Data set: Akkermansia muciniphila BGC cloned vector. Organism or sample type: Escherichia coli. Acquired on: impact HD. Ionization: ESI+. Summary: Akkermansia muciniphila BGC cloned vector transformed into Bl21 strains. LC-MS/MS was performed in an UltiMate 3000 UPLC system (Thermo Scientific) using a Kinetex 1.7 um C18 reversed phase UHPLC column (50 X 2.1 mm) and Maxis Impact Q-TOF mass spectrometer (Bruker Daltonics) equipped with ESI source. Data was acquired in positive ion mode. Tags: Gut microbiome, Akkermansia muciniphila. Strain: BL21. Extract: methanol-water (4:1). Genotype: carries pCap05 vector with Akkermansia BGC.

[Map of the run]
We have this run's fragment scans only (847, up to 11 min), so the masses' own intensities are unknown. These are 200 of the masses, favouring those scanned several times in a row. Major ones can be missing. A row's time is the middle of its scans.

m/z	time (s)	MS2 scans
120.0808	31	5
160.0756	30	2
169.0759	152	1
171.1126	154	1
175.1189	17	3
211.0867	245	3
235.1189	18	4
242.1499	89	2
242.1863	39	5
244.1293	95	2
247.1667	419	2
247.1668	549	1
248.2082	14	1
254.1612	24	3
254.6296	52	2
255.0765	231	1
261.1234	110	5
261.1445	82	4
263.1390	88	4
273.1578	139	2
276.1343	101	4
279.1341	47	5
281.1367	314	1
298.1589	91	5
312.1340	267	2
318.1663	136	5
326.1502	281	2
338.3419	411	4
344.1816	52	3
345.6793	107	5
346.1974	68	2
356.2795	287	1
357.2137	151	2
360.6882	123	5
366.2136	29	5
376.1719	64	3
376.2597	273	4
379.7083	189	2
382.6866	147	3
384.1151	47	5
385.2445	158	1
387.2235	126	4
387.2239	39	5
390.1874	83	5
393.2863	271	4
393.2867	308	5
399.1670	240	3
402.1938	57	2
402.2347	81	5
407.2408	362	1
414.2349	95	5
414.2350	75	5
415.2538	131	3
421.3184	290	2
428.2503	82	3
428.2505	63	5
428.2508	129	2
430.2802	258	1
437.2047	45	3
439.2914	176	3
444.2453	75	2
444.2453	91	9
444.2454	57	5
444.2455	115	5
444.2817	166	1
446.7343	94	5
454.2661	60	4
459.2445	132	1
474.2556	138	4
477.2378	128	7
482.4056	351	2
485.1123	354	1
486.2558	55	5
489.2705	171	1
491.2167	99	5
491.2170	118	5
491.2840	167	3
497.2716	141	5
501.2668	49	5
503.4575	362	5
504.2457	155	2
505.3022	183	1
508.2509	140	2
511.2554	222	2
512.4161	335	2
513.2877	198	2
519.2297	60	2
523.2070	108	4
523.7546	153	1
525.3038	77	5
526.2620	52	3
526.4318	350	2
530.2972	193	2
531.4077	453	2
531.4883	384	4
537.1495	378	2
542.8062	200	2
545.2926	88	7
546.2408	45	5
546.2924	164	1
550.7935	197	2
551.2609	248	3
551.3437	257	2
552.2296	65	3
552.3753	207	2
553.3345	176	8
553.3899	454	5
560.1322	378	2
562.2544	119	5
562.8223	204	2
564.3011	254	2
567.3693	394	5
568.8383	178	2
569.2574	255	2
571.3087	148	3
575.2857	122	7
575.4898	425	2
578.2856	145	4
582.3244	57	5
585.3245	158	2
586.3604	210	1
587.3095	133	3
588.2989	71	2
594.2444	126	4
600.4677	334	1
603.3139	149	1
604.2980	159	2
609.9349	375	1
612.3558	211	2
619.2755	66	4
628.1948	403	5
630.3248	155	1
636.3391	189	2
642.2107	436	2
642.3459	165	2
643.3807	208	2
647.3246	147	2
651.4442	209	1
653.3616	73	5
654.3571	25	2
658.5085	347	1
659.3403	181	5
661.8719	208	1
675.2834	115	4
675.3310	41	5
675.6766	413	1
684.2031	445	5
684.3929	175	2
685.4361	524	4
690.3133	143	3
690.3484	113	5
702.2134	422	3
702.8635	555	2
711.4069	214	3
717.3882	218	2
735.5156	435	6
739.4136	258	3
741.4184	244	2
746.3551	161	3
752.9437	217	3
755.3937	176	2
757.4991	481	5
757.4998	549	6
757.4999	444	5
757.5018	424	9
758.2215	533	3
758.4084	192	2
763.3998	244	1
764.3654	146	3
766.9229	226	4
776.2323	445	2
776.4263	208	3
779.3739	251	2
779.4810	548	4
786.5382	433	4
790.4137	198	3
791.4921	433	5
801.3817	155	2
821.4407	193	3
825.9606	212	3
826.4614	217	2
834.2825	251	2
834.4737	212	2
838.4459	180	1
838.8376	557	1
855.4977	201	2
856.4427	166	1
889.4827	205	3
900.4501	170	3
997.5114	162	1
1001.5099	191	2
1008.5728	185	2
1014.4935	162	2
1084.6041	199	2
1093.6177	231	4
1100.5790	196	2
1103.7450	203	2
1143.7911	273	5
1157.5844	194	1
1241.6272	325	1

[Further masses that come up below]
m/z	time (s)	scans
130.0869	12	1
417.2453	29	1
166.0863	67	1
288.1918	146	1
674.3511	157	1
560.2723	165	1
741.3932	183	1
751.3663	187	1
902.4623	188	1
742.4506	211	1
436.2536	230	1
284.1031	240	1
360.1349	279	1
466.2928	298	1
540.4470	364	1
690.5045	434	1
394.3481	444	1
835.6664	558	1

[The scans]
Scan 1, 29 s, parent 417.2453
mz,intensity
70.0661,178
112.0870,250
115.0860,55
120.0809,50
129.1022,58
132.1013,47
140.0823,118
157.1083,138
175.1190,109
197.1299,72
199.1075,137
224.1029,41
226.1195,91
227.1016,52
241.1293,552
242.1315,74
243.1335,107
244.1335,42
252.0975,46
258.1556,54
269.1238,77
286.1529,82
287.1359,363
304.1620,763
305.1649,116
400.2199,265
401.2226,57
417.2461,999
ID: [M+H]+ of C17H32N6O6; a weak lead is Arg-Glu-Ile, CCC(C)C(NC(=O)C(CCC(=O)O)NC(=O)C(N)CCCN=C(N)N)C(=O)O or something close to it. Confidence 0.51. Class: Polypeptides.
Fragment ions: 417.2461 precursor | 400.2199 C17H30N5O6+ (NH3 lost) | 304.1620 C11H22N5O5+ | 287.1359 C11H19N4O5+ | 269.1238 C11H17N4O4+ | 258.1556 C10H20N5O3+ | 241.1293 C10H17N4O3+ | 226.1195 C10H16N3O3+ | 224.1029 C10H14N3O3+ | 199.1075 C9H15N2O3+ | 197.1299 C10H17N2O2+ | 175.1190 C6H15N4O2+ | 157.1083 C6H13N4O+ | 140.0823 C6H10N3O+ | 129.1022 C6H13N2O+ | 120.0809 C8H10N+ | 115.0860 C5H11N2O+ | 112.0870 C5H10N3+ | 70.0661 C4H8N+
Structure candidates for C17H32N6O6 [M+H]+, most likely first: Arg-Glu-Ile, CCC(C)C(NC(=O)C(CCC(=O)O)NC(=O)C(N)CCCN=C(N)N)C(=O)O 0.16 | Arg-Glu-Leu, CC(C)CC(NC(=O)C(CCC(=O)O)NC(=O)C(N)CCCN=C(N)N)C(=O)O 0.10 | something else 0.74

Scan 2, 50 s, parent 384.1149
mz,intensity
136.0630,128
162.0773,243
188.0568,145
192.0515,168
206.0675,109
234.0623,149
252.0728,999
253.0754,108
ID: [M+H]+, C14H17N5O8, O=C(O)CC(Nc1ncnc2c1ncn2C1OC(CO)C(O)C1O)C(=O)O, S-N6-succinyladenosine [level 2] No standard was run, so an isomer is possible. Class: Nucleosides, nucleotides, and analogues > Purine nucleosides.
Fragment ions: 252.0728 C9H10N5O4+ | 206.0675 C8H8N5O2+ | 188.0568 C8H6N5O+ | 136.0630 C5H6N5+ protonated adenine

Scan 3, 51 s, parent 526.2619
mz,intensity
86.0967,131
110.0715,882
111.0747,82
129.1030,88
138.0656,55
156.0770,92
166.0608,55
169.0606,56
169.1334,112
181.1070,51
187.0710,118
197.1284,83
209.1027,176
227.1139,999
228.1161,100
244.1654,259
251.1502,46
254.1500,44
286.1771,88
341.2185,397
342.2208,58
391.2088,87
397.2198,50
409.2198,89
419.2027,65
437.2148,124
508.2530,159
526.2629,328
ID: [M+H]+ of C22H35N7O8; a weak lead is CC(C)CC(NC(=O)CNC(=O)C(N)CCC(=O)O)C(=O)NC(Cc1cnc[nH]1)C(=O)NC(C)C(=O)O or something close to it. Confidence 0.52. Class: Polypeptides.
Fragment ions: 526.2629 precursor | 508.2530 C22H34N7O7+ (H2O lost) | 437.2148 C19H29N6O6+ (C3H7NO2 lost) | 409.2198 C18H29N6O5+ | 397.2198 C17H29N6O5+ | 254.1500 C12H20N3O3+ | 244.1654 C11H22N3O3+ | 197.1284 C10H17N2O2+ | 187.0710 C7H11N2O4+ | 181.1070 C7H17O5+ | 169.1334 C9H17N2O+ | 169.0606 C7H9N2O3+ | 166.0608 C7H8N3O2+ | 156.0770 C6H10N3O2+ | 129.1030 C6H13N2O+ | 110.0715 C5H8N3+ | 86.0967 C5H12N+
Structure candidates for C22H35N7O8 [M+H]+, most likely first: CC(C)CC(NC(=O)CNC(=O)C(N)CCC(=O)O)C(=O)NC(Cc1cnc[nH]1)C(=O)NC(C)C(=O)O 0.24 | CCC(C)C(NC(=O)CNC(=O)C(N)CCC(=O)O)C(=O)NC(Cc1cnc[nH]1)C(=O)NC(C)C(=O)O (in silico) 0.03 | something else 0.73

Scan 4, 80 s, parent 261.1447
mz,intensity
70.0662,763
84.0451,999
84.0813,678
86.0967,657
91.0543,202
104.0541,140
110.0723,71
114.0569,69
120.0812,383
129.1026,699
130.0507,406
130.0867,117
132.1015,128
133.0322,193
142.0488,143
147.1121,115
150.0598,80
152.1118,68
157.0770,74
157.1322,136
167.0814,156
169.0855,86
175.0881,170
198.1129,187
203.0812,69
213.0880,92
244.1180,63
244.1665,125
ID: [M+H]+ of C11H20N2O5; a weak lead is CC(C)CC(NC(CCC(N)=O)C(=O)O)C(=O)O or something close to it. Confidence 0.56. Class: Carboxylic acids and derivatives.
Fragment ions: 244.1180 C11H18NO5+ (NH3 lost) | 213.0880 C9H13N2O4+ | 198.1129 C10H16NO3+ (CH5NO2 lost) | 169.0855 C9H13O3+ (C2H8N2O2 lost) | 167.0814 C8H11N2O2+ | 157.0770 C10H9N2+ | 132.1015 C6H14NO2+ | 130.0867 C6H12NO2+ | 130.0507 C5H8NO3+ | 129.1026 C6H13N2O+ | 120.0812 C8H10N+ | 91.0543 C7H7+ | 86.0967 C5H12N+ | 84.0813 C5H10N+ | 84.0451 C4H6NO+ | 70.0662 C4H8N+

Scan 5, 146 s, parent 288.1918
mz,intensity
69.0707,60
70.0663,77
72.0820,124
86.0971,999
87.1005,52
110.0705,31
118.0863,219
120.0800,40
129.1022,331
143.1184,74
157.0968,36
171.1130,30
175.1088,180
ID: [M+H]+ of C13H25N3O4; a weak lead is Ile-Gly-Val, CCC(C)C(N)C(=O)NCC(=O)NC(C(=O)O)C(C)C or something close to it. Confidence 0.55. Class: Polypeptides.
Fragment ions: 175.1088 C7H15N2O3+ | 143.1184 C7H15N2O+ | 129.1022 C6H13N2O+ | 118.0863 C5H12NO2+ | 86.0971 C5H12N+ | 69.0707 C5H9+

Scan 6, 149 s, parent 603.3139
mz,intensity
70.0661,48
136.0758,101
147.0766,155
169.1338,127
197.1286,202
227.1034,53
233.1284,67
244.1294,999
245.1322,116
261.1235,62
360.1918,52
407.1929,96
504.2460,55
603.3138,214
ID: Likely CC(C)C(N)C(=O)N1CCCC1C(=O)NC(Cc1ccc(O)cc1)C(=O)N1CCCC1C(=O)NC(CCC(N)=O)C(=O)O or a close isomer (C29H42N6O8, [M+H]+). Confidence 0.78. Class: Polypeptides.
Fragment ions: 603.3138 precursor | 504.2460 C24H34N5O7+ (C5H9NO lost) | 407.1929 C19H27N4O6+ | 360.1918 C19H26N3O4+ | 261.1235 C14H17N2O3+ | 244.1294 C10H18N3O4+ | 233.1284 C13H17N2O2+ | 197.1286 C10H17N2O2+ | 169.1338 C9H17N2O+ | 147.0766 C5H11N2O3+ | 136.0758 C8H10NO+ | 70.0661 C4H8N+

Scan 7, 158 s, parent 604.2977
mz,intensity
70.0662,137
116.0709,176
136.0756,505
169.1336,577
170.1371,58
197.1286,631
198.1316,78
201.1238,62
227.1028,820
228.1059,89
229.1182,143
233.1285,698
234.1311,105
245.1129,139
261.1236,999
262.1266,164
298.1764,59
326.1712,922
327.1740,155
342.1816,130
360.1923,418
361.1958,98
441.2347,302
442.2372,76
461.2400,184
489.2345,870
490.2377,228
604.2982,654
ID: Likely beta-casochemotide-1, CC(C)C(NC(=O)C1CCCN1C(=O)C(N)Cc1ccc(O)cc1)C(=O)NC(CCC(=O)O)C(=O)N1CCCC1C(=O)O or a close isomer (C29H41N5O9, [M+H]+). Confidence 0.74. Class: Polypeptides.
Fragment ions: 604.2982 precursor | 489.2345 C24H33N4O7+ | 461.2400 C23H33N4O6+ | 441.2347 C20H33N4O7+ | 360.1923 C19H26N3O4+ | 342.1816 C19H24N3O3+ | 326.1712 C15H24N3O5+ | 298.1764 C14H24N3O4+ | 261.1236 C14H17N2O3+ | 245.1129 C10H17N2O5+ | 233.1285 C13H17N2O2+ | 229.1182 C10H17N2O4+ | 227.1028 C10H15N2O4+ | 201.1238 C9H17N2O3+ | 197.1286 C10H17N2O2+ | 169.1336 C9H17N2O+ | 136.0756 C8H10NO+ | 116.0709 C5H10NO2+ | 70.0662 C4H8N+

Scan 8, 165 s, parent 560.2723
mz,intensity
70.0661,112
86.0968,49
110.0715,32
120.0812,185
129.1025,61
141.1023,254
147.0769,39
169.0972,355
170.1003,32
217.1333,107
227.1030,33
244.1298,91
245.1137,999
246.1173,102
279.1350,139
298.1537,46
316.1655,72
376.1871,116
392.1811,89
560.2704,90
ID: Likely CC(N)C(=O)N1CCCC1C(=O)NC(Cc1ccccc1)C(=O)N1CCCC1C(=O)NC(CCC(=O)O)C(=O)O or a close isomer (C27H37N5O8, [M+H]+). Confidence 0.75. Class: Polypeptides.
Fragment ions: 560.2704 precursor | 392.1811 C19H26N3O6+ | 376.1871 C19H26N3O5+ | 316.1655 C17H22N3O3+ | 279.1350 C14H19N2O4+ | 245.1137 C10H17N2O5+ | 244.1298 C10H18N3O4+ | 217.1333 C13H17N2O+ | 169.0972 C8H13N2O2+ | 141.1023 C7H13N2O+ | 129.1025 C6H13N2O+ | 120.0812 C8H10N+ | 86.0968 C5H12N+ | 70.0661 C4H8N+

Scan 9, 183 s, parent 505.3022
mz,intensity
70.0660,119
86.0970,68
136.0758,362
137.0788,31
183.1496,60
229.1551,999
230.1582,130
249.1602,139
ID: [M+H]+ of C26H40N4O6; a weak lead is CCC(C)C(NC(=O)C1CCCN1C(=O)C(NC(=O)C(N)Cc1ccc(O)cc1)C(C)CC)C(=O)O or something close to it. Confidence 0.53.
Fragment ions: 249.1602 C14H21N2O2+ | 229.1551 C11H21N2O3+ | 183.1496 C10H19N2O+ | 136.0758 C8H10NO+ | 86.0970 C5H12N+ | 70.0660 C4H8N+

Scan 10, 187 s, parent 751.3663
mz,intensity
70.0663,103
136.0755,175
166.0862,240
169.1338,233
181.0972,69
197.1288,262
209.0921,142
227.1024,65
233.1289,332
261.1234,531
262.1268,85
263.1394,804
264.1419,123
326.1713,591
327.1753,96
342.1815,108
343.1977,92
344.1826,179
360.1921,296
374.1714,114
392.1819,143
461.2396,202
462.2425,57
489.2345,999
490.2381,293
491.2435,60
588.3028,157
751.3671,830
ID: Likely CC(C)C(NC(=O)C1CCCN1C(=O)C(N)Cc1ccc(O)cc1)C(=O)NC(CCC(=O)O)C(=O)N1CCCC1C(=O)NC(Cc1ccccc1)C(=O)O or a close isomer (C38H50N6O10, [M+H]+). Confidence 0.77. Class: Carboxylic acids and derivatives.
Fragment ions: 751.3671 precursor | 588.3028 C29H42N5O8+ | 489.2345 C24H33N4O7+ | 392.1819 C19H26N3O6+ | 374.1714 C19H24N3O5+ | 360.1921 C19H26N3O4+ | 344.1826 C15H26N3O6+ | 342.1815 C19H24N3O3+ | 326.1713 C15H24N3O5+ | 263.1394 C14H19N2O3+ | 261.1234 C14H17N2O3+ | 233.1289 C13H17N2O2+ | 227.1024 C10H15N2O4+ | 209.0921 C10H13N2O3+ | 197.1288 C10H17N2O2+ | 181.0972 C9H13N2O2+ | 169.1338 C9H17N2O+ | 166.0862 C9H12NO2+ | 136.0755 C8H10NO+ | 70.0663 C4H8N+

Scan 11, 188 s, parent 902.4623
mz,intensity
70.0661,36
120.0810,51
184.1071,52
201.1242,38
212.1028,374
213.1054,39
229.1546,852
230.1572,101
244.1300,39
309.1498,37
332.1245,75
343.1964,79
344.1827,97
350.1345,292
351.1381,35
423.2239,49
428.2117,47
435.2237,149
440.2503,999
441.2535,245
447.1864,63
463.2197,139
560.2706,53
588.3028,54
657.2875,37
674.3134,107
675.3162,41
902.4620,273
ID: [M+H]+ of C42H63N9O13; a weak lead is CCC(C)C(NC(=O)C1CCCN1C(=O)C(CC(N)=O)NC(=O)C1CCCN1C(=O)C(NC(=O)C(CC(=O)O)NC(=O)C(CO)NC(=O)C(N)Cc1ccccc1)C(C)CC)C(=O)O or something close to it. Confidence 0.51. Class: Peptidomimetics.
Fragment ions: 902.4620 precursor | 343.1964 C14H31O9+ | 229.1546 C11H21N2O3+ | 212.1028 C9H14N3O3+ | 120.0810 C8H10N+
Structure candidates for C42H63N9O13 [M+H]+, most likely first: CCC(C)C(NC(=O)C1CCCN1C(=O)C(CC(N)=O)NC(=O)C1CCCN1C(=O)C(NC(=O)C(CC(=O)O)NC(=O)C(CO)NC(=O)C(N)Cc1ccccc1)C(C)CC)C(=O)O 0.28 | something else 0.72

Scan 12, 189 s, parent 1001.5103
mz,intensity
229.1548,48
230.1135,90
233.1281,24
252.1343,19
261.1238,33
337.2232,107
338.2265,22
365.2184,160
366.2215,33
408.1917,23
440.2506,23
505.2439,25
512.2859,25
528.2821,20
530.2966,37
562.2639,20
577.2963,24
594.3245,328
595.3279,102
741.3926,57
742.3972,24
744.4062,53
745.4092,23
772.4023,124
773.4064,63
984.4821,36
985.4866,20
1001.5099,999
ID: [M+H]+ of C50H68N10O12; a weak lead is CCC(C)C(NC(=O)C1CCCN1C(=O)CNC(=O)C1CCCN1C(=O)C(Cc1ccccc1)NC(=O)C1CCCN1C(=O)C(N)Cc1ccc(O)cc1)C(=O)N1CCCC1C(=O)NC(CC(N)=O)C(=O)O or something close to it. Confidence 0.51. Class: Carboxylic acids and derivatives.
Fragment ions: 1001.5099 precursor | 984.4821 C50H66N9O12+ (NH3 lost) | 261.1238 C14H17N2O3+ | 252.1343 C12H18N3O3+ | 233.1281 C13H17N2O2+ | 230.1135 C9H16N3O4+ | 229.1548 C11H21N2O3+
Structure candidates for C50H68N10O12 [M+H]+, most likely first: CCC(C)C(NC(=O)C1CCCN1C(=O)CNC(=O)C1CCCN1C(=O)C(Cc1ccccc1)NC(=O)C1CCCN1C(=O)C(N)Cc1ccc(O)cc1)C(=O)N1CCCC1C(=O)NC(CC(N)=O)C(=O)O 0.38 | something else 0.62

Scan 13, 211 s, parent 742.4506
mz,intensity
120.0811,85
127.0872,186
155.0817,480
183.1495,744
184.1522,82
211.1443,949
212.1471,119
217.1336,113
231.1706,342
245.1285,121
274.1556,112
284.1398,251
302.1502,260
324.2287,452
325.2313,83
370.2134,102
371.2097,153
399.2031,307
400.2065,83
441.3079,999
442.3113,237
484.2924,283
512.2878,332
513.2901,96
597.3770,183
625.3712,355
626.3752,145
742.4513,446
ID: [M+H]+ of C38H59N7O8; a weak lead is CCC(C)C(NC(=O)C(NC(=O)C1CCCN1C(=O)C(Cc1ccccc1)NC(=O)C1CCCN1C(=O)CN)C(C)CC)C(=O)NC(C(=O)O)C(C)C or something close to it. Confidence 0.52. Class: Polypeptides.
Fragment ions: 742.4513 precursor | 625.3712 C33H49N6O6+ | 512.2878 C27H38N5O5+ | 441.3079 C22H41N4O5+ | 370.2134 C21H28N3O3+ | 324.2287 C17H30N3O3+ | 302.1502 C16H20N3O3+ | 284.1398 C16H18N3O2+ | 274.1556 C15H20N3O2+ | 245.1285 C14H17N2O2+ | 231.1706 C11H23N2O3+ | 217.1336 C13H17N2O+ | 211.1443 C11H19N2O2+ | 183.1495 C10H19N2O+ | 155.0817 C7H11N2O2+ | 127.0872 C6H11N2O+ | 120.0811 C8H10N+
Structure candidates for C38H59N7O8 [M+H]+, most likely first: CCC(C)C(NC(=O)C(NC(=O)C1CCCN1C(=O)C(Cc1ccccc1)NC(=O)C1CCCN1C(=O)CN)C(C)CC)C(=O)NC(C(=O)O)C(C)C 0.42 | CCC(C)C(NC(=O)C1CCCN1C(=O)C(Cc1ccccc1)NC(=O)C1CCCN1C(=O)CN)C(=O)NC(CC(C)C)C(=O)NC(C(=O)O)C(C)C 0.12 | something else 0.46

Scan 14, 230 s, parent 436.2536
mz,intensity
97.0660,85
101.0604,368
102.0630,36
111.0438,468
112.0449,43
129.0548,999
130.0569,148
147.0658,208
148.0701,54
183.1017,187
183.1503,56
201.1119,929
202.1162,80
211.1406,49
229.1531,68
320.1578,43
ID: Likely (AA-BD)2 linear, O=C(O)CCCCC(=O)OCCCCOC(=O)CCCCC(=O)OCCCCO (C20H34O9, [M+NH4]+). Confidence 0.80. Class: Hydroxy acids and derivatives.
Fragment ions: 201.1119 C10H17O4+ | 183.1017 C10H15O3+ | 147.0658 C6H11O4+ | 129.0548 C6H9O3+ | 111.0438 C6H7O2+ | 101.0604 C5H9O2+
Structure candidates for C20H34O9 [M+NH4]+, most likely first: (AA-BD)2 linear, O=C(O)CCCCC(=O)OCCCCOC(=O)CCCCC(=O)OCCCCO 0.80 | something else 0.20

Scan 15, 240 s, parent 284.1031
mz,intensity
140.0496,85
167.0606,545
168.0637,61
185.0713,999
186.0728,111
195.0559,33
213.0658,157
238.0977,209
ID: Tentatively 2-(9H-pyrido[3,4-b]indole-3-carbonylamino)propanoic acid, CC(NC(=O)c1cc2c(cn1)[nH]c1ccccc12)C(=O)O (C15H13N3O3, [M+H]+). Confidence 0.51. Class: Indoles and derivatives.
Fragment ions: 238.0977 C14H12N3O+ (CH2O2 lost) | 213.0658 C12H9N2O2+ (C3H5NO lost) | 185.0713 C11H9N2O+ (C4H5NO2 lost) | 167.0606 C11H7N2+ | 140.0496 C10H6N+
Structure candidates for C15H13N3O3 [M+H]+, most likely first: 2-(9H-pyrido[3,4-b]indole-3-carbonylamino)propanoic acid, CC(NC(=O)c1cc2c(cn1)[nH]c1ccccc12)C(=O)O 0.51 | CC(NC(=O)c1nccc2c1[nH]c1ccccc12)C(=O)O (in silico) 0.08 | something else 0.41

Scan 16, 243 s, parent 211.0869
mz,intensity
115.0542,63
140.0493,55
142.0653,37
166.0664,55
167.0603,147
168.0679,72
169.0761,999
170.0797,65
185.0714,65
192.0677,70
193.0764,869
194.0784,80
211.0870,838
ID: Putatively 1-acetyl beta carboline (C13H10N2O, [M+H]+): c12ccccc1c1ccnc(C(C)=O)c1[nH]2 Regioisomers cannot be ruled out by MS2. Class: Alkaloids and derivatives > Harmala alkaloids.
Fragment ions: 211.0870 precursor | 193.0764 C13H9N2+ (H2O lost) | 185.0714 C11H9N2O+ (C2H2 lost) | 169.0761 C11H9N2+ (C2H2O lost) | 167.0603 C11H7N2+ (C2H4O lost) | 166.0664 C12H8N+ (CH3NO lost)

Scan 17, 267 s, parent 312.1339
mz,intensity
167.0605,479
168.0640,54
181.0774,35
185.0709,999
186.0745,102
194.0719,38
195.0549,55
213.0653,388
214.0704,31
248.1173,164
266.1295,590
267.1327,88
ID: Tentatively CC(C)C(NC(=O)c1cc2c(cn1)[nH]c1ccccc12)C(=O)O (C17H17N3O3, [M+H]+). Confidence 0.58.
Fragment ions: 266.1295 C16H16N3O+ (CH2O2 lost) | 248.1173 C13H16N2O3+• | 213.0653 C12H9N2O2+ (C5H9NO lost) | 195.0549 C12H7N2O+ | 185.0709 C11H9N2O+ | 167.0605 C11H7N2+
Structure candidates for C17H17N3O3 [M+H]+, most likely first: CC(C)C(NC(=O)c1cc2c(cn1)[nH]c1ccccc12)C(=O)O 0.58 | CC(C)C(NC(=O)c1nccc2c1[nH]c1ccccc12)C(=O)O (in silico) 0.05 | something else 0.37

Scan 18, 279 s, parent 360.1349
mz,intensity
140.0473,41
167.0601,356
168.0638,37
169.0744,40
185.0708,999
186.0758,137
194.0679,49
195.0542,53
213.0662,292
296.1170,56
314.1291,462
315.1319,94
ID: Likely O=C(NC(Cc1ccccc1)C(=O)O)c1nccc2c1[nH]c1ccccc12 (C21H17N3O3, [M+H]+). Confidence 0.73. Class: Carboxylic acids and derivatives.
Fragment ions: 314.1291 C20H16N3O+ (CH2O2 lost) | 213.0662 C12H9N2O2+ | 185.0708 C11H9N2O+ | 167.0601 C11H7N2+
Structure candidates for C21H17N3O3 [M+H]+, most likely first: O=C(NC(Cc1ccccc1)C(=O)O)c1nccc2c1[nH]c1ccccc12 0.73 | O=C(NC(Cc1ccccc1)C(=O)O)c1cc2c(cn1)[nH]c1ccccc12 0.06 | something else 0.21

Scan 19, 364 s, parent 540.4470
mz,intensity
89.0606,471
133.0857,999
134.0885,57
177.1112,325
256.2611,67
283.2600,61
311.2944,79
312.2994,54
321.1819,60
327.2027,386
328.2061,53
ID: [M+NH4]+ of C28H58O8; a weak lead is CCCCCCCCCCCCCCOCCOCCOCCOCCOCCOCCOCCO or something close to it. Confidence 0.58. Class: Organooxygen compounds.
Fragment ions: 327.2027 C14H31O8+

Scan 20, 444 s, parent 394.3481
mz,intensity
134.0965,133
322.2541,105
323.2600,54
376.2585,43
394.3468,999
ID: Tentatively DODPA, CC(C)(C)CC(C)(C)c1ccc(Nc2ccc(C(C)(C)CC(C)(C)C)cc2)cc1 (C28H43N, [M+H]+). Confidence 0.69. Class: Benzene and substituted derivatives.
Fragment ions: 394.3468 precursor | 323.2600 C23H33N+• | 322.2541 C23H32N+ (C5H12 lost) | 134.0965 C9H12N+
Structure candidates for C28H43N [M+H]+, most likely first: DODPA, CC(C)(C)CC(C)(C)c1ccc(Nc2ccc(C(C)(C)CC(C)(C)C)cc2)cc1 0.69 | something else 0.31

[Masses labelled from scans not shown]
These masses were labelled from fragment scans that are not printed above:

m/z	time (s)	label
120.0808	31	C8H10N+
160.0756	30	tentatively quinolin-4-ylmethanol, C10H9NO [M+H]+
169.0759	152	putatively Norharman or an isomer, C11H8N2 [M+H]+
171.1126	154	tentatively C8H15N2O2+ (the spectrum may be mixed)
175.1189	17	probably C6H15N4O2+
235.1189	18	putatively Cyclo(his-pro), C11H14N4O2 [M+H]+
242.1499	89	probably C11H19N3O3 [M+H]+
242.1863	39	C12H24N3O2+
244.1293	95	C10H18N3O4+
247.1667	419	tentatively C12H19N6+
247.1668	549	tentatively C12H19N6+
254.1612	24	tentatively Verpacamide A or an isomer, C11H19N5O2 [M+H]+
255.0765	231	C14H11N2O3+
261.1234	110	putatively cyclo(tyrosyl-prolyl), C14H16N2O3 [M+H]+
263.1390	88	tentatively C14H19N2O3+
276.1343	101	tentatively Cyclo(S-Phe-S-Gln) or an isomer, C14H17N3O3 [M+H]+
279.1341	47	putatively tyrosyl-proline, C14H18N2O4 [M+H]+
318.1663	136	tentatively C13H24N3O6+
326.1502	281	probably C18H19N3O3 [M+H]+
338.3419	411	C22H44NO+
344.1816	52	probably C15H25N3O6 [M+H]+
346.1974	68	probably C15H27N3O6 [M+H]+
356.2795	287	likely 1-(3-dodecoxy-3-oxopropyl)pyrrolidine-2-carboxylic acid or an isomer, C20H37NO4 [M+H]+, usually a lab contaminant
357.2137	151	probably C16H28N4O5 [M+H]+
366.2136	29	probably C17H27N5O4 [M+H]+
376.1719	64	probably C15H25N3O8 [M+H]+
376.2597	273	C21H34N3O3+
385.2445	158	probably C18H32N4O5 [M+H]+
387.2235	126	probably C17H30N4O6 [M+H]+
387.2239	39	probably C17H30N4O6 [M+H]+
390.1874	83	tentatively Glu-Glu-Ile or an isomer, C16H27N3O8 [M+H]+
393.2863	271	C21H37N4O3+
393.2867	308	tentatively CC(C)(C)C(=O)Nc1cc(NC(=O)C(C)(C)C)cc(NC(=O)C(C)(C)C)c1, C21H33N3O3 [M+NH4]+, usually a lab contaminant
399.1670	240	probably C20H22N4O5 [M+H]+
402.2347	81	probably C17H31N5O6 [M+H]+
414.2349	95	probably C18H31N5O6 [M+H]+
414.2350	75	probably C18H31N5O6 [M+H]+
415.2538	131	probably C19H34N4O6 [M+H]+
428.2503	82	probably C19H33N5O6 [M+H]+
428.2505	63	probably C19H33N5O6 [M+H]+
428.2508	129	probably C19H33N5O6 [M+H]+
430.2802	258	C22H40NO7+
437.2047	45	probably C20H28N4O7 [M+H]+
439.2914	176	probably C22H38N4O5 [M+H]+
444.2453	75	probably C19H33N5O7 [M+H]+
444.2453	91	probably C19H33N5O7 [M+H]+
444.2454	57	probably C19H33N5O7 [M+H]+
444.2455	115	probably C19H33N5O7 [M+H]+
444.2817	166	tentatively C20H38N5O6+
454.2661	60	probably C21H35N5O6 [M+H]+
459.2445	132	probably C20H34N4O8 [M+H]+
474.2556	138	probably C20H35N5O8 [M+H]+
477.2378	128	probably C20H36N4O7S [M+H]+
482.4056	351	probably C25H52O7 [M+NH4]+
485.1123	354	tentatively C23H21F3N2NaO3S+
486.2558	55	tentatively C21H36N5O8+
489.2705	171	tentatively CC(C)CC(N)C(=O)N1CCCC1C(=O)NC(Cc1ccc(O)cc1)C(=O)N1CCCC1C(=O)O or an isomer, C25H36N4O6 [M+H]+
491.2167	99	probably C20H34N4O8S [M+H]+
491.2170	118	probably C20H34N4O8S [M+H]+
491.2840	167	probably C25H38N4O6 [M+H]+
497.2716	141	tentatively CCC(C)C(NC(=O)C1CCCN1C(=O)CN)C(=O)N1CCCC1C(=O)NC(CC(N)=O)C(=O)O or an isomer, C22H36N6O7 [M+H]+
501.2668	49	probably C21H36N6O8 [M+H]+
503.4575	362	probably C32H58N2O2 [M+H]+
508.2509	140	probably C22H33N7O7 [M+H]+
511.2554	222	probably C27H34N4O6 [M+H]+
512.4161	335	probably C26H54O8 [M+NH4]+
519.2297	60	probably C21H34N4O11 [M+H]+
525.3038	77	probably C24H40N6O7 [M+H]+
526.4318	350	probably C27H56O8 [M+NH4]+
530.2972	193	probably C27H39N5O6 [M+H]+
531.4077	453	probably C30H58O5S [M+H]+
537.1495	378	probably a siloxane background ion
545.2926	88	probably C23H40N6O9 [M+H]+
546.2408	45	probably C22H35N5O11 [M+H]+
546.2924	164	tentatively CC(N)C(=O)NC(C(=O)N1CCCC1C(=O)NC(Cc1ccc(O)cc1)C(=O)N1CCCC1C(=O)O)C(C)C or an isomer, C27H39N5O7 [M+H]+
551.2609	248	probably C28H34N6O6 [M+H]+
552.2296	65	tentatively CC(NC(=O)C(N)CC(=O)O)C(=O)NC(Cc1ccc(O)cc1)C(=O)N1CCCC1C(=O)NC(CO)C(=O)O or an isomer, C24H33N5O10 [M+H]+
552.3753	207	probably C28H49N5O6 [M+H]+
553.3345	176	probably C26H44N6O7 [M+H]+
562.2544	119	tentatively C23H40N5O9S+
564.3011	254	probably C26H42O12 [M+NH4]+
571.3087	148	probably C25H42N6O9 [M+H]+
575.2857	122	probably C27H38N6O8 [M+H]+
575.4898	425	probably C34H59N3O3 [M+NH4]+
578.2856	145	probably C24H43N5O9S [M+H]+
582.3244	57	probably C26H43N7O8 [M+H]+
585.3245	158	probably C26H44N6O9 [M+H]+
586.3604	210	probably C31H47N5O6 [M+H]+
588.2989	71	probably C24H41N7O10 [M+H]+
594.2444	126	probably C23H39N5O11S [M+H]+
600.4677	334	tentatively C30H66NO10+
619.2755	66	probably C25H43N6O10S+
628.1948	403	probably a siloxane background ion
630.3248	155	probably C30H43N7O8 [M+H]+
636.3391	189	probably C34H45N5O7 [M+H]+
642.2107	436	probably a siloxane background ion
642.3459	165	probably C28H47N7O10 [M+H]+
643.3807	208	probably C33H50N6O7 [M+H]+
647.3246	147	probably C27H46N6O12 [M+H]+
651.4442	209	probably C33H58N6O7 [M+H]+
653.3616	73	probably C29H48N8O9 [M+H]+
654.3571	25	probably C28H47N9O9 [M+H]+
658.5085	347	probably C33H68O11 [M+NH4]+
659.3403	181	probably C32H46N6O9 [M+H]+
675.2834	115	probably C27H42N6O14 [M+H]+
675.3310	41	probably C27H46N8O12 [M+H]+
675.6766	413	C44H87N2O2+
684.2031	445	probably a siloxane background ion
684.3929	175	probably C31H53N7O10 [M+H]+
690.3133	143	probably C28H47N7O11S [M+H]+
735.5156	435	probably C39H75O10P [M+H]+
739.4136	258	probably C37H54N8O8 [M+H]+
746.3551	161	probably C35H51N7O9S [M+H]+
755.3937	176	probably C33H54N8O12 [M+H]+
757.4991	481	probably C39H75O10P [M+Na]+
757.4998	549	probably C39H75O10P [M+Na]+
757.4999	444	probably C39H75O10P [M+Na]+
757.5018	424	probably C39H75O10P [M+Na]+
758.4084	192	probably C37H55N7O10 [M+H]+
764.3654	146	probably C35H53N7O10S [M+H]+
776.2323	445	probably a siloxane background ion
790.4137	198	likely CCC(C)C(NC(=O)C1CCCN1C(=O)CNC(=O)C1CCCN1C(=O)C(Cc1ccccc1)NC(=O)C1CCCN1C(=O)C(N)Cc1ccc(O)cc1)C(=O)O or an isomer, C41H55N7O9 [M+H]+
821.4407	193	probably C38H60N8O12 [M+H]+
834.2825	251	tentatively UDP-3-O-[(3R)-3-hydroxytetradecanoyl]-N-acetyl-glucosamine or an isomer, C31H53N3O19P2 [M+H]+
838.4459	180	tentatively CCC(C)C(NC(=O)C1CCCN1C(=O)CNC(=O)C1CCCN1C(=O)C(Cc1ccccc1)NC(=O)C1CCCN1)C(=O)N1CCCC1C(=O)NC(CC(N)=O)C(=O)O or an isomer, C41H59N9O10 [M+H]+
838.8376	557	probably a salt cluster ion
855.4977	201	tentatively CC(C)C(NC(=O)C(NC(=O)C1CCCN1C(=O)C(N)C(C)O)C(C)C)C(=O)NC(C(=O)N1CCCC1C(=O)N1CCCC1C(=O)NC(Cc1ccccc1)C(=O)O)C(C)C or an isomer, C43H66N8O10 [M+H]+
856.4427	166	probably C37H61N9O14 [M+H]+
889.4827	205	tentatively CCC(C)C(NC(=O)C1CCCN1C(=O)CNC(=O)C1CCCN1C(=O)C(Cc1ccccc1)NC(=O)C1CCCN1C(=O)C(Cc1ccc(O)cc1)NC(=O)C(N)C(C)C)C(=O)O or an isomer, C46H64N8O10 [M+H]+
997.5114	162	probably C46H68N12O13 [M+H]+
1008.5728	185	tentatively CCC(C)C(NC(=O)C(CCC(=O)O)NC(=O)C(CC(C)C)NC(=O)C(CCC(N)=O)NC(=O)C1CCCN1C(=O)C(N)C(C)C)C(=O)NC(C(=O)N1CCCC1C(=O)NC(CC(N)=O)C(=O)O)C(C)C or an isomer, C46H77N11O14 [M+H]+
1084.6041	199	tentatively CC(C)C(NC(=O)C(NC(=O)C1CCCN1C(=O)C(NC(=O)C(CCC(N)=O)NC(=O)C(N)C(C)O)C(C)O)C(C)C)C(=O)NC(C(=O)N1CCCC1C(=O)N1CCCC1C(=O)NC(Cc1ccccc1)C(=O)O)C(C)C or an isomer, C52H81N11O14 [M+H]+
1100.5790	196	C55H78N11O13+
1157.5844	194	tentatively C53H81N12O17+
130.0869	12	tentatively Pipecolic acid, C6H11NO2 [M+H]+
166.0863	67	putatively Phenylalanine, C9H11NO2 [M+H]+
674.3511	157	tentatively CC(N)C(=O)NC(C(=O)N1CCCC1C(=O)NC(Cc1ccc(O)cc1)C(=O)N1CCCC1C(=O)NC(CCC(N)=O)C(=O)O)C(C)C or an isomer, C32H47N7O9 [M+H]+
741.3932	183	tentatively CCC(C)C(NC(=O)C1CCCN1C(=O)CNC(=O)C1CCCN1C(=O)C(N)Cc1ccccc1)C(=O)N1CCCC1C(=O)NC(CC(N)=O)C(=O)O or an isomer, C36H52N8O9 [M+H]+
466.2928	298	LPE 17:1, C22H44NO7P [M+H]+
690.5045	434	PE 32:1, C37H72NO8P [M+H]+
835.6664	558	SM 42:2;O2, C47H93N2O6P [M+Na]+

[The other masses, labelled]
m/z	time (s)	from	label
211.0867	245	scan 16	putatively 1-acetyl beta carboline, C13H10N2O [M+H]+
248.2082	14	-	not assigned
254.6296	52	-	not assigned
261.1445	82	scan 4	tentatively CC(C)CC(NC(CCC(N)=O)C(=O)O)C(=O)O or an isomer, C11H20N2O5 [M+H]+
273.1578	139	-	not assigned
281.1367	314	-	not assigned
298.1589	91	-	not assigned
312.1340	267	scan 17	tentatively CC(C)C(NC(=O)c1cc2c(cn1)[nH]c1ccccc12)C(=O)O, C17H17N3O3 [M+H]+
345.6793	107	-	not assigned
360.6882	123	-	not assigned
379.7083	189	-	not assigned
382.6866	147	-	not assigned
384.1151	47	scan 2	putatively S-N6-succinyladenosine, C14H17N5O8 [M+H]+
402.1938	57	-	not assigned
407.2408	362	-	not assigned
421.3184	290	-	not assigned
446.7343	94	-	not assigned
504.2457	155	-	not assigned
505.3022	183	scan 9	tentatively CCC(C)C(NC(=O)C1CCCN1C(=O)C(NC(=O)C(N)Cc1ccc(O)cc1)C(C)CC)C(=O)O or an isomer, C26H40N4O6 [M+H]+
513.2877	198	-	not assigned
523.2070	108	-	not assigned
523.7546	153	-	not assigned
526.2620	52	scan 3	tentatively CC(C)CC(NC(=O)CNC(=O)C(N)CCC(=O)O)C(=O)NC(Cc1cnc[nH]1)C(=O)NC(C)C(=O)O or an isomer, C22H35N7O8 [M+H]+
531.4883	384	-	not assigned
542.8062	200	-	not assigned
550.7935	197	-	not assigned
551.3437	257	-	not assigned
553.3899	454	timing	probably [M+Na]+ of the molecule that gives 531.4077 (C30H58O5S)
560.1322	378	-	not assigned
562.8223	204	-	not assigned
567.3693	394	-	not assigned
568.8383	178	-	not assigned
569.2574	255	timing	probably [M+Na]+ of the molecule that gives 564.3011 (C26H42O12)
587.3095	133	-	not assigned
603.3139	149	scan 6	likely CC(C)C(N)C(=O)N1CCCC1C(=O)NC(Cc1ccc(O)cc1)C(=O)N1CCCC1C(=O)NC(CCC(N)=O)C(=O)O or an isomer, C29H42N6O8 [M+H]+
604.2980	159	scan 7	likely beta-casochemotide-1 or an isomer, C29H41N5O9 [M+H]+
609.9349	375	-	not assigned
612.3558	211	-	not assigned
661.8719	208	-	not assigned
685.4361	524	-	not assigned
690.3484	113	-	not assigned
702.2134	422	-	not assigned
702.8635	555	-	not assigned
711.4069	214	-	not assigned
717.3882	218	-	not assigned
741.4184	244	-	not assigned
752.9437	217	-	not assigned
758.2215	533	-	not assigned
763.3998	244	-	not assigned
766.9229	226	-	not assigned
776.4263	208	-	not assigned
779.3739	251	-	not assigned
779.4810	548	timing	probably [M+2Na-H]+ of the molecule that gives 757.4998 (C39H75O10P)
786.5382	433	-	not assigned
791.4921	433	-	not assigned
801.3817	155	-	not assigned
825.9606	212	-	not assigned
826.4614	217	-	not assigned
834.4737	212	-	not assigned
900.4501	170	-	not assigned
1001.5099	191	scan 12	tentatively CCC(C)C(NC(=O)C1CCCN1C(=O)CNC(=O)C1CCCN1C(=O)C(Cc1ccccc1)NC(=O)C1CCCN1C(=O)C(N)Cc1ccc(O)cc1)C(=O)N1CCCC1C(=O)NC(CC(N)=O)C(=O)O or an isomer, C50H68N10O12 [M+H]+
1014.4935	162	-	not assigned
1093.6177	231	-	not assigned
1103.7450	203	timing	probably [2M+H]+ of the molecule that gives 552.3753 (C28H49N5O6)
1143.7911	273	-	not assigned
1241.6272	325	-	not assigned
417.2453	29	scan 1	tentatively Arg-Glu-Ile or an isomer, C17H32N6O6 [M+H]+
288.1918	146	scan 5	tentatively Ile-Gly-Val or an isomer, C13H25N3O4 [M+H]+
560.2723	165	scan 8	likely CC(N)C(=O)N1CCCC1C(=O)NC(Cc1ccccc1)C(=O)N1CCCC1C(=O)NC(CCC(=O)O)C(=O)O or an isomer, C27H37N5O8 [M+H]+
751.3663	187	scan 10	likely CC(C)C(NC(=O)C1CCCN1C(=O)C(N)Cc1ccc(O)cc1)C(=O)NC(CCC(=O)O)C(=O)N1CCCC1C(=O)NC(Cc1ccccc1)C(=O)O or an isomer, C38H50N6O10 [M+H]+
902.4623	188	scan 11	tentatively CCC(C)C(NC(=O)C1CCCN1C(=O)C(CC(N)=O)NC(=O)C1CCCN1C(=O)C(NC(=O)C(CC(=O)O)NC(=O)C(CO)NC(=O)C(N)Cc1ccccc1)C(C)CC)C(=O)O or an isomer, C42H63N9O13 [M+H]+
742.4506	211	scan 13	tentatively CCC(C)C(NC(=O)C(NC(=O)C1CCCN1C(=O)C(Cc1ccccc1)NC(=O)C1CCCN1C(=O)CN)C(C)CC)C(=O)NC(C(=O)O)C(C)C or an isomer, C38H59N7O8 [M+H]+
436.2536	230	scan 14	likely (AA-BD)2 linear, C20H34O9 [M+NH4]+, usually a lab contaminant
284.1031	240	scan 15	tentatively 2-(9H-pyrido[3,4-b]indole-3-carbonylamino)propanoic acid, C15H13N3O3 [M+H]+
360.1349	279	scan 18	likely O=C(NC(Cc1ccccc1)C(=O)O)c1nccc2c1[nH]c1ccccc12, C21H17N3O3 [M+H]+
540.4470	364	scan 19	tentatively CCCCCCCCCCCCCCOCCOCCOCCOCCOCCOCCOCCO or an isomer, C28H58O8 [M+NH4]+, usually a lab contaminant
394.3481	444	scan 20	tentatively DODPA, C28H43N [M+H]+, usually a lab contaminant

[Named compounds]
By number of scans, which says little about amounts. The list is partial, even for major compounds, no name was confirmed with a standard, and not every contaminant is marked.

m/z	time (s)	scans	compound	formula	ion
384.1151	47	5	putatively S-N6-succinyladenosine	C14H17N5O8	[M+H]+
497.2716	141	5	tentatively CCC(C)C(NC(=O)C1CCCN1C(=O)CN)C(=O)N1CCCC1C(=O)NC(CC(N)=O)C(=O)O or an isomer	C22H36N6O7	[M+H]+
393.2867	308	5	tentatively CC(C)(C)C(=O)Nc1cc(NC(=O)C(C)(C)C)cc(NC(=O)C(C)(C)C)c1, usually a lab contaminant	C21H33N3O3	[M+NH4]+
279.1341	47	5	putatively tyrosyl-proline	C14H18N2O4	[M+H]+
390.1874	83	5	tentatively Glu-Glu-Ile or an isomer	C16H27N3O8	[M+H]+
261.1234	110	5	putatively cyclo(tyrosyl-prolyl)	C14H16N2O3	[M+H]+
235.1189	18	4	putatively Cyclo(his-pro)	C11H14N4O2	[M+H]+
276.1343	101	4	tentatively Cyclo(S-Phe-S-Gln) or an isomer	C14H17N3O3	[M+H]+
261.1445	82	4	tentatively CC(C)CC(NC(CCC(N)=O)C(=O)O)C(=O)O or an isomer	C11H20N2O5	[M+H]+
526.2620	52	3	tentatively CC(C)CC(NC(=O)CNC(=O)C(N)CCC(=O)O)C(=O)NC(Cc1cnc[nH]1)C(=O)NC(C)C(=O)O or an isomer	C22H35N7O8	[M+H]+
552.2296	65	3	tentatively CC(NC(=O)C(N)CC(=O)O)C(=O)NC(Cc1ccc(O)cc1)C(=O)N1CCCC1C(=O)NC(CO)C(=O)O or an isomer	C24H33N5O10	[M+H]+
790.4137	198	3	likely CCC(C)C(NC(=O)C1CCCN1C(=O)CNC(=O)C1CCCN1C(=O)C(Cc1ccccc1)NC(=O)C1CCCN1C(=O)C(N)Cc1ccc(O)cc1)C(=O)O or an isomer	C41H55N7O9	[M+H]+
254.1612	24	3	tentatively Verpacamide A or an isomer	C11H19N5O2	[M+H]+
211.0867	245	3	putatively 1-acetyl beta carboline	C13H10N2O	[M+H]+
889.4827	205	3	tentatively CCC(C)C(NC(=O)C1CCCN1C(=O)CNC(=O)C1CCCN1C(=O)C(Cc1ccccc1)NC(=O)C1CCCN1C(=O)C(Cc1ccc(O)cc1)NC(=O)C(N)C(C)C)C(=O)O or an isomer	C46H64N8O10	[M+H]+
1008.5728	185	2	tentatively CCC(C)C(NC(=O)C(CCC(=O)O)NC(=O)C(CC(C)C)NC(=O)C(CCC(N)=O)NC(=O)C1CCCN1C(=O)C(N)C(C)C)C(=O)NC(C(=O)N1CCCC1C(=O)NC(CC(N)=O)C(=O)O)C(C)C or an isomer	C46H77N11O14	[M+H]+
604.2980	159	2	likely beta-casochemotide-1 or an isomer	C29H41N5O9	[M+H]+
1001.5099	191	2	tentatively CCC(C)C(NC(=O)C1CCCN1C(=O)CNC(=O)C1CCCN1C(=O)C(Cc1ccccc1)NC(=O)C1CCCN1C(=O)C(N)Cc1ccc(O)cc1)C(=O)N1CCCC1C(=O)NC(CC(N)=O)C(=O)O or an isomer	C50H68N10O12	[M+H]+
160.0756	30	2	tentatively quinolin-4-ylmethanol	C10H9NO	[M+H]+
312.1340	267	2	tentatively CC(C)C(NC(=O)c1cc2c(cn1)[nH]c1ccccc12)C(=O)O	C17H17N3O3	[M+H]+
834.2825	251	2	tentatively UDP-3-O-[(3R)-3-hydroxytetradecanoyl]-N-acetyl-glucosamine or an isomer	C31H53N3O19P2	[M+H]+
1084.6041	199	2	tentatively CC(C)C(NC(=O)C(NC(=O)C1CCCN1C(=O)C(NC(=O)C(CCC(N)=O)NC(=O)C(N)C(C)O)C(C)O)C(C)C)C(=O)NC(C(=O)N1CCCC1C(=O)N1CCCC1C(=O)NC(Cc1ccccc1)C(=O)O)C(C)C or an isomer	C52H81N11O14	[M+H]+
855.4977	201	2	tentatively CC(C)C(NC(=O)C(NC(=O)C1CCCN1C(=O)C(N)C(C)O)C(C)C)C(=O)NC(C(=O)N1CCCC1C(=O)N1CCCC1C(=O)NC(Cc1ccccc1)C(=O)O)C(C)C or an isomer	C43H66N8O10	[M+H]+
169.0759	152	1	putatively Norharman or an isomer	C11H8N2	[M+H]+
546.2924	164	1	tentatively CC(N)C(=O)NC(C(=O)N1CCCC1C(=O)NC(Cc1ccc(O)cc1)C(=O)N1CCCC1C(=O)O)C(C)C or an isomer	C27H39N5O7	[M+H]+
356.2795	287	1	likely 1-(3-dodecoxy-3-oxopropyl)pyrrolidine-2-carboxylic acid or an isomer, usually a lab contaminant	C20H37NO4	[M+H]+
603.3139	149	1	likely CC(C)C(N)C(=O)N1CCCC1C(=O)NC(Cc1ccc(O)cc1)C(=O)N1CCCC1C(=O)NC(CCC(N)=O)C(=O)O or an isomer	C29H42N6O8	[M+H]+
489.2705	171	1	tentatively CC(C)CC(N)C(=O)N1CCCC1C(=O)NC(Cc1ccc(O)cc1)C(=O)N1CCCC1C(=O)O or an isomer	C25H36N4O6	[M+H]+
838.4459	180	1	tentatively CCC(C)C(NC(=O)C1CCCN1C(=O)CNC(=O)C1CCCN1C(=O)C(Cc1ccccc1)NC(=O)C1CCCN1)C(=O)N1CCCC1C(=O)NC(CC(N)=O)C(=O)O or an isomer	C41H59N9O10	[M+H]+
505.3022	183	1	tentatively CCC(C)C(NC(=O)C1CCCN1C(=O)C(NC(=O)C(N)Cc1ccc(O)cc1)C(C)CC)C(=O)O or an isomer	C26H40N4O6	[M+H]+
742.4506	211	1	tentatively CCC(C)C(NC(=O)C(NC(=O)C1CCCN1C(=O)C(Cc1ccccc1)NC(=O)C1CCCN1C(=O)CN)C(C)CC)C(=O)NC(C(=O)O)C(C)C or an isomer	C38H59N7O8	[M+H]+
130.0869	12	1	tentatively Pipecolic acid	C6H11NO2	[M+H]+
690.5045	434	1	PE 32:1	C37H72NO8P	[M+H]+
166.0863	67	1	putatively Phenylalanine	C9H11NO2	[M+H]+
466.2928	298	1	LPE 17:1	C22H44NO7P	[M+H]+
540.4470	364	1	tentatively CCCCCCCCCCCCCCOCCOCCOCCOCCOCCOCCOCCO or an isomer, usually a lab contaminant	C28H58O8	[M+NH4]+
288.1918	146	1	tentatively Ile-Gly-Val or an isomer	C13H25N3O4	[M+H]+
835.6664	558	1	SM 42:2;O2	C47H93N2O6P	[M+Na]+
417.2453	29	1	tentatively Arg-Glu-Ile or an isomer	C17H32N6O6	[M+H]+
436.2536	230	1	likely (AA-BD)2 linear, usually a lab contaminant	C20H34O9	[M+NH4]+
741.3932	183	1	tentatively CCC(C)C(NC(=O)C1CCCN1C(=O)CNC(=O)C1CCCN1C(=O)C(N)Cc1ccccc1)C(=O)N1CCCC1C(=O)NC(CC(N)=O)C(=O)O or an isomer	C36H52N8O9	[M+H]+
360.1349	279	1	likely O=C(NC(Cc1ccccc1)C(=O)O)c1nccc2c1[nH]c1ccccc12	C21H17N3O3	[M+H]+
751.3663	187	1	likely CC(C)C(NC(=O)C1CCCN1C(=O)C(N)Cc1ccc(O)cc1)C(=O)NC(CCC(=O)O)C(=O)N1CCCC1C(=O)NC(Cc1ccccc1)C(=O)O or an isomer	C38H50N6O10	[M+H]+
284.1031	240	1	tentatively 2-(9H-pyrido[3,4-b]indole-3-carbonylamino)propanoic acid	C15H13N3O3	[M+H]+
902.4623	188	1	tentatively CCC(C)C(NC(=O)C1CCCN1C(=O)C(CC(N)=O)NC(=O)C1CCCN1C(=O)C(NC(=O)C(CC(=O)O)NC(=O)C(CO)NC(=O)C(N)Cc1ccccc1)C(C)CC)C(=O)O or an isomer	C42H63N9O13	[M+H]+
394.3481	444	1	tentatively DODPA, usually a lab contaminant	C28H43N	[M+H]+
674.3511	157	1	tentatively CC(N)C(=O)NC(C(=O)N1CCCC1C(=O)NC(Cc1ccc(O)cc1)C(=O)N1CCCC1C(=O)NC(CCC(N)=O)C(=O)O)C(C)C or an isomer	C32H47N7O9	[M+H]+
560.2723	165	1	likely CC(N)C(=O)N1CCCC1C(=O)NC(Cc1ccccc1)C(=O)N1CCCC1C(=O)NC(CCC(=O)O)C(=O)O or an isomer	C27H37N5O8	[M+H]+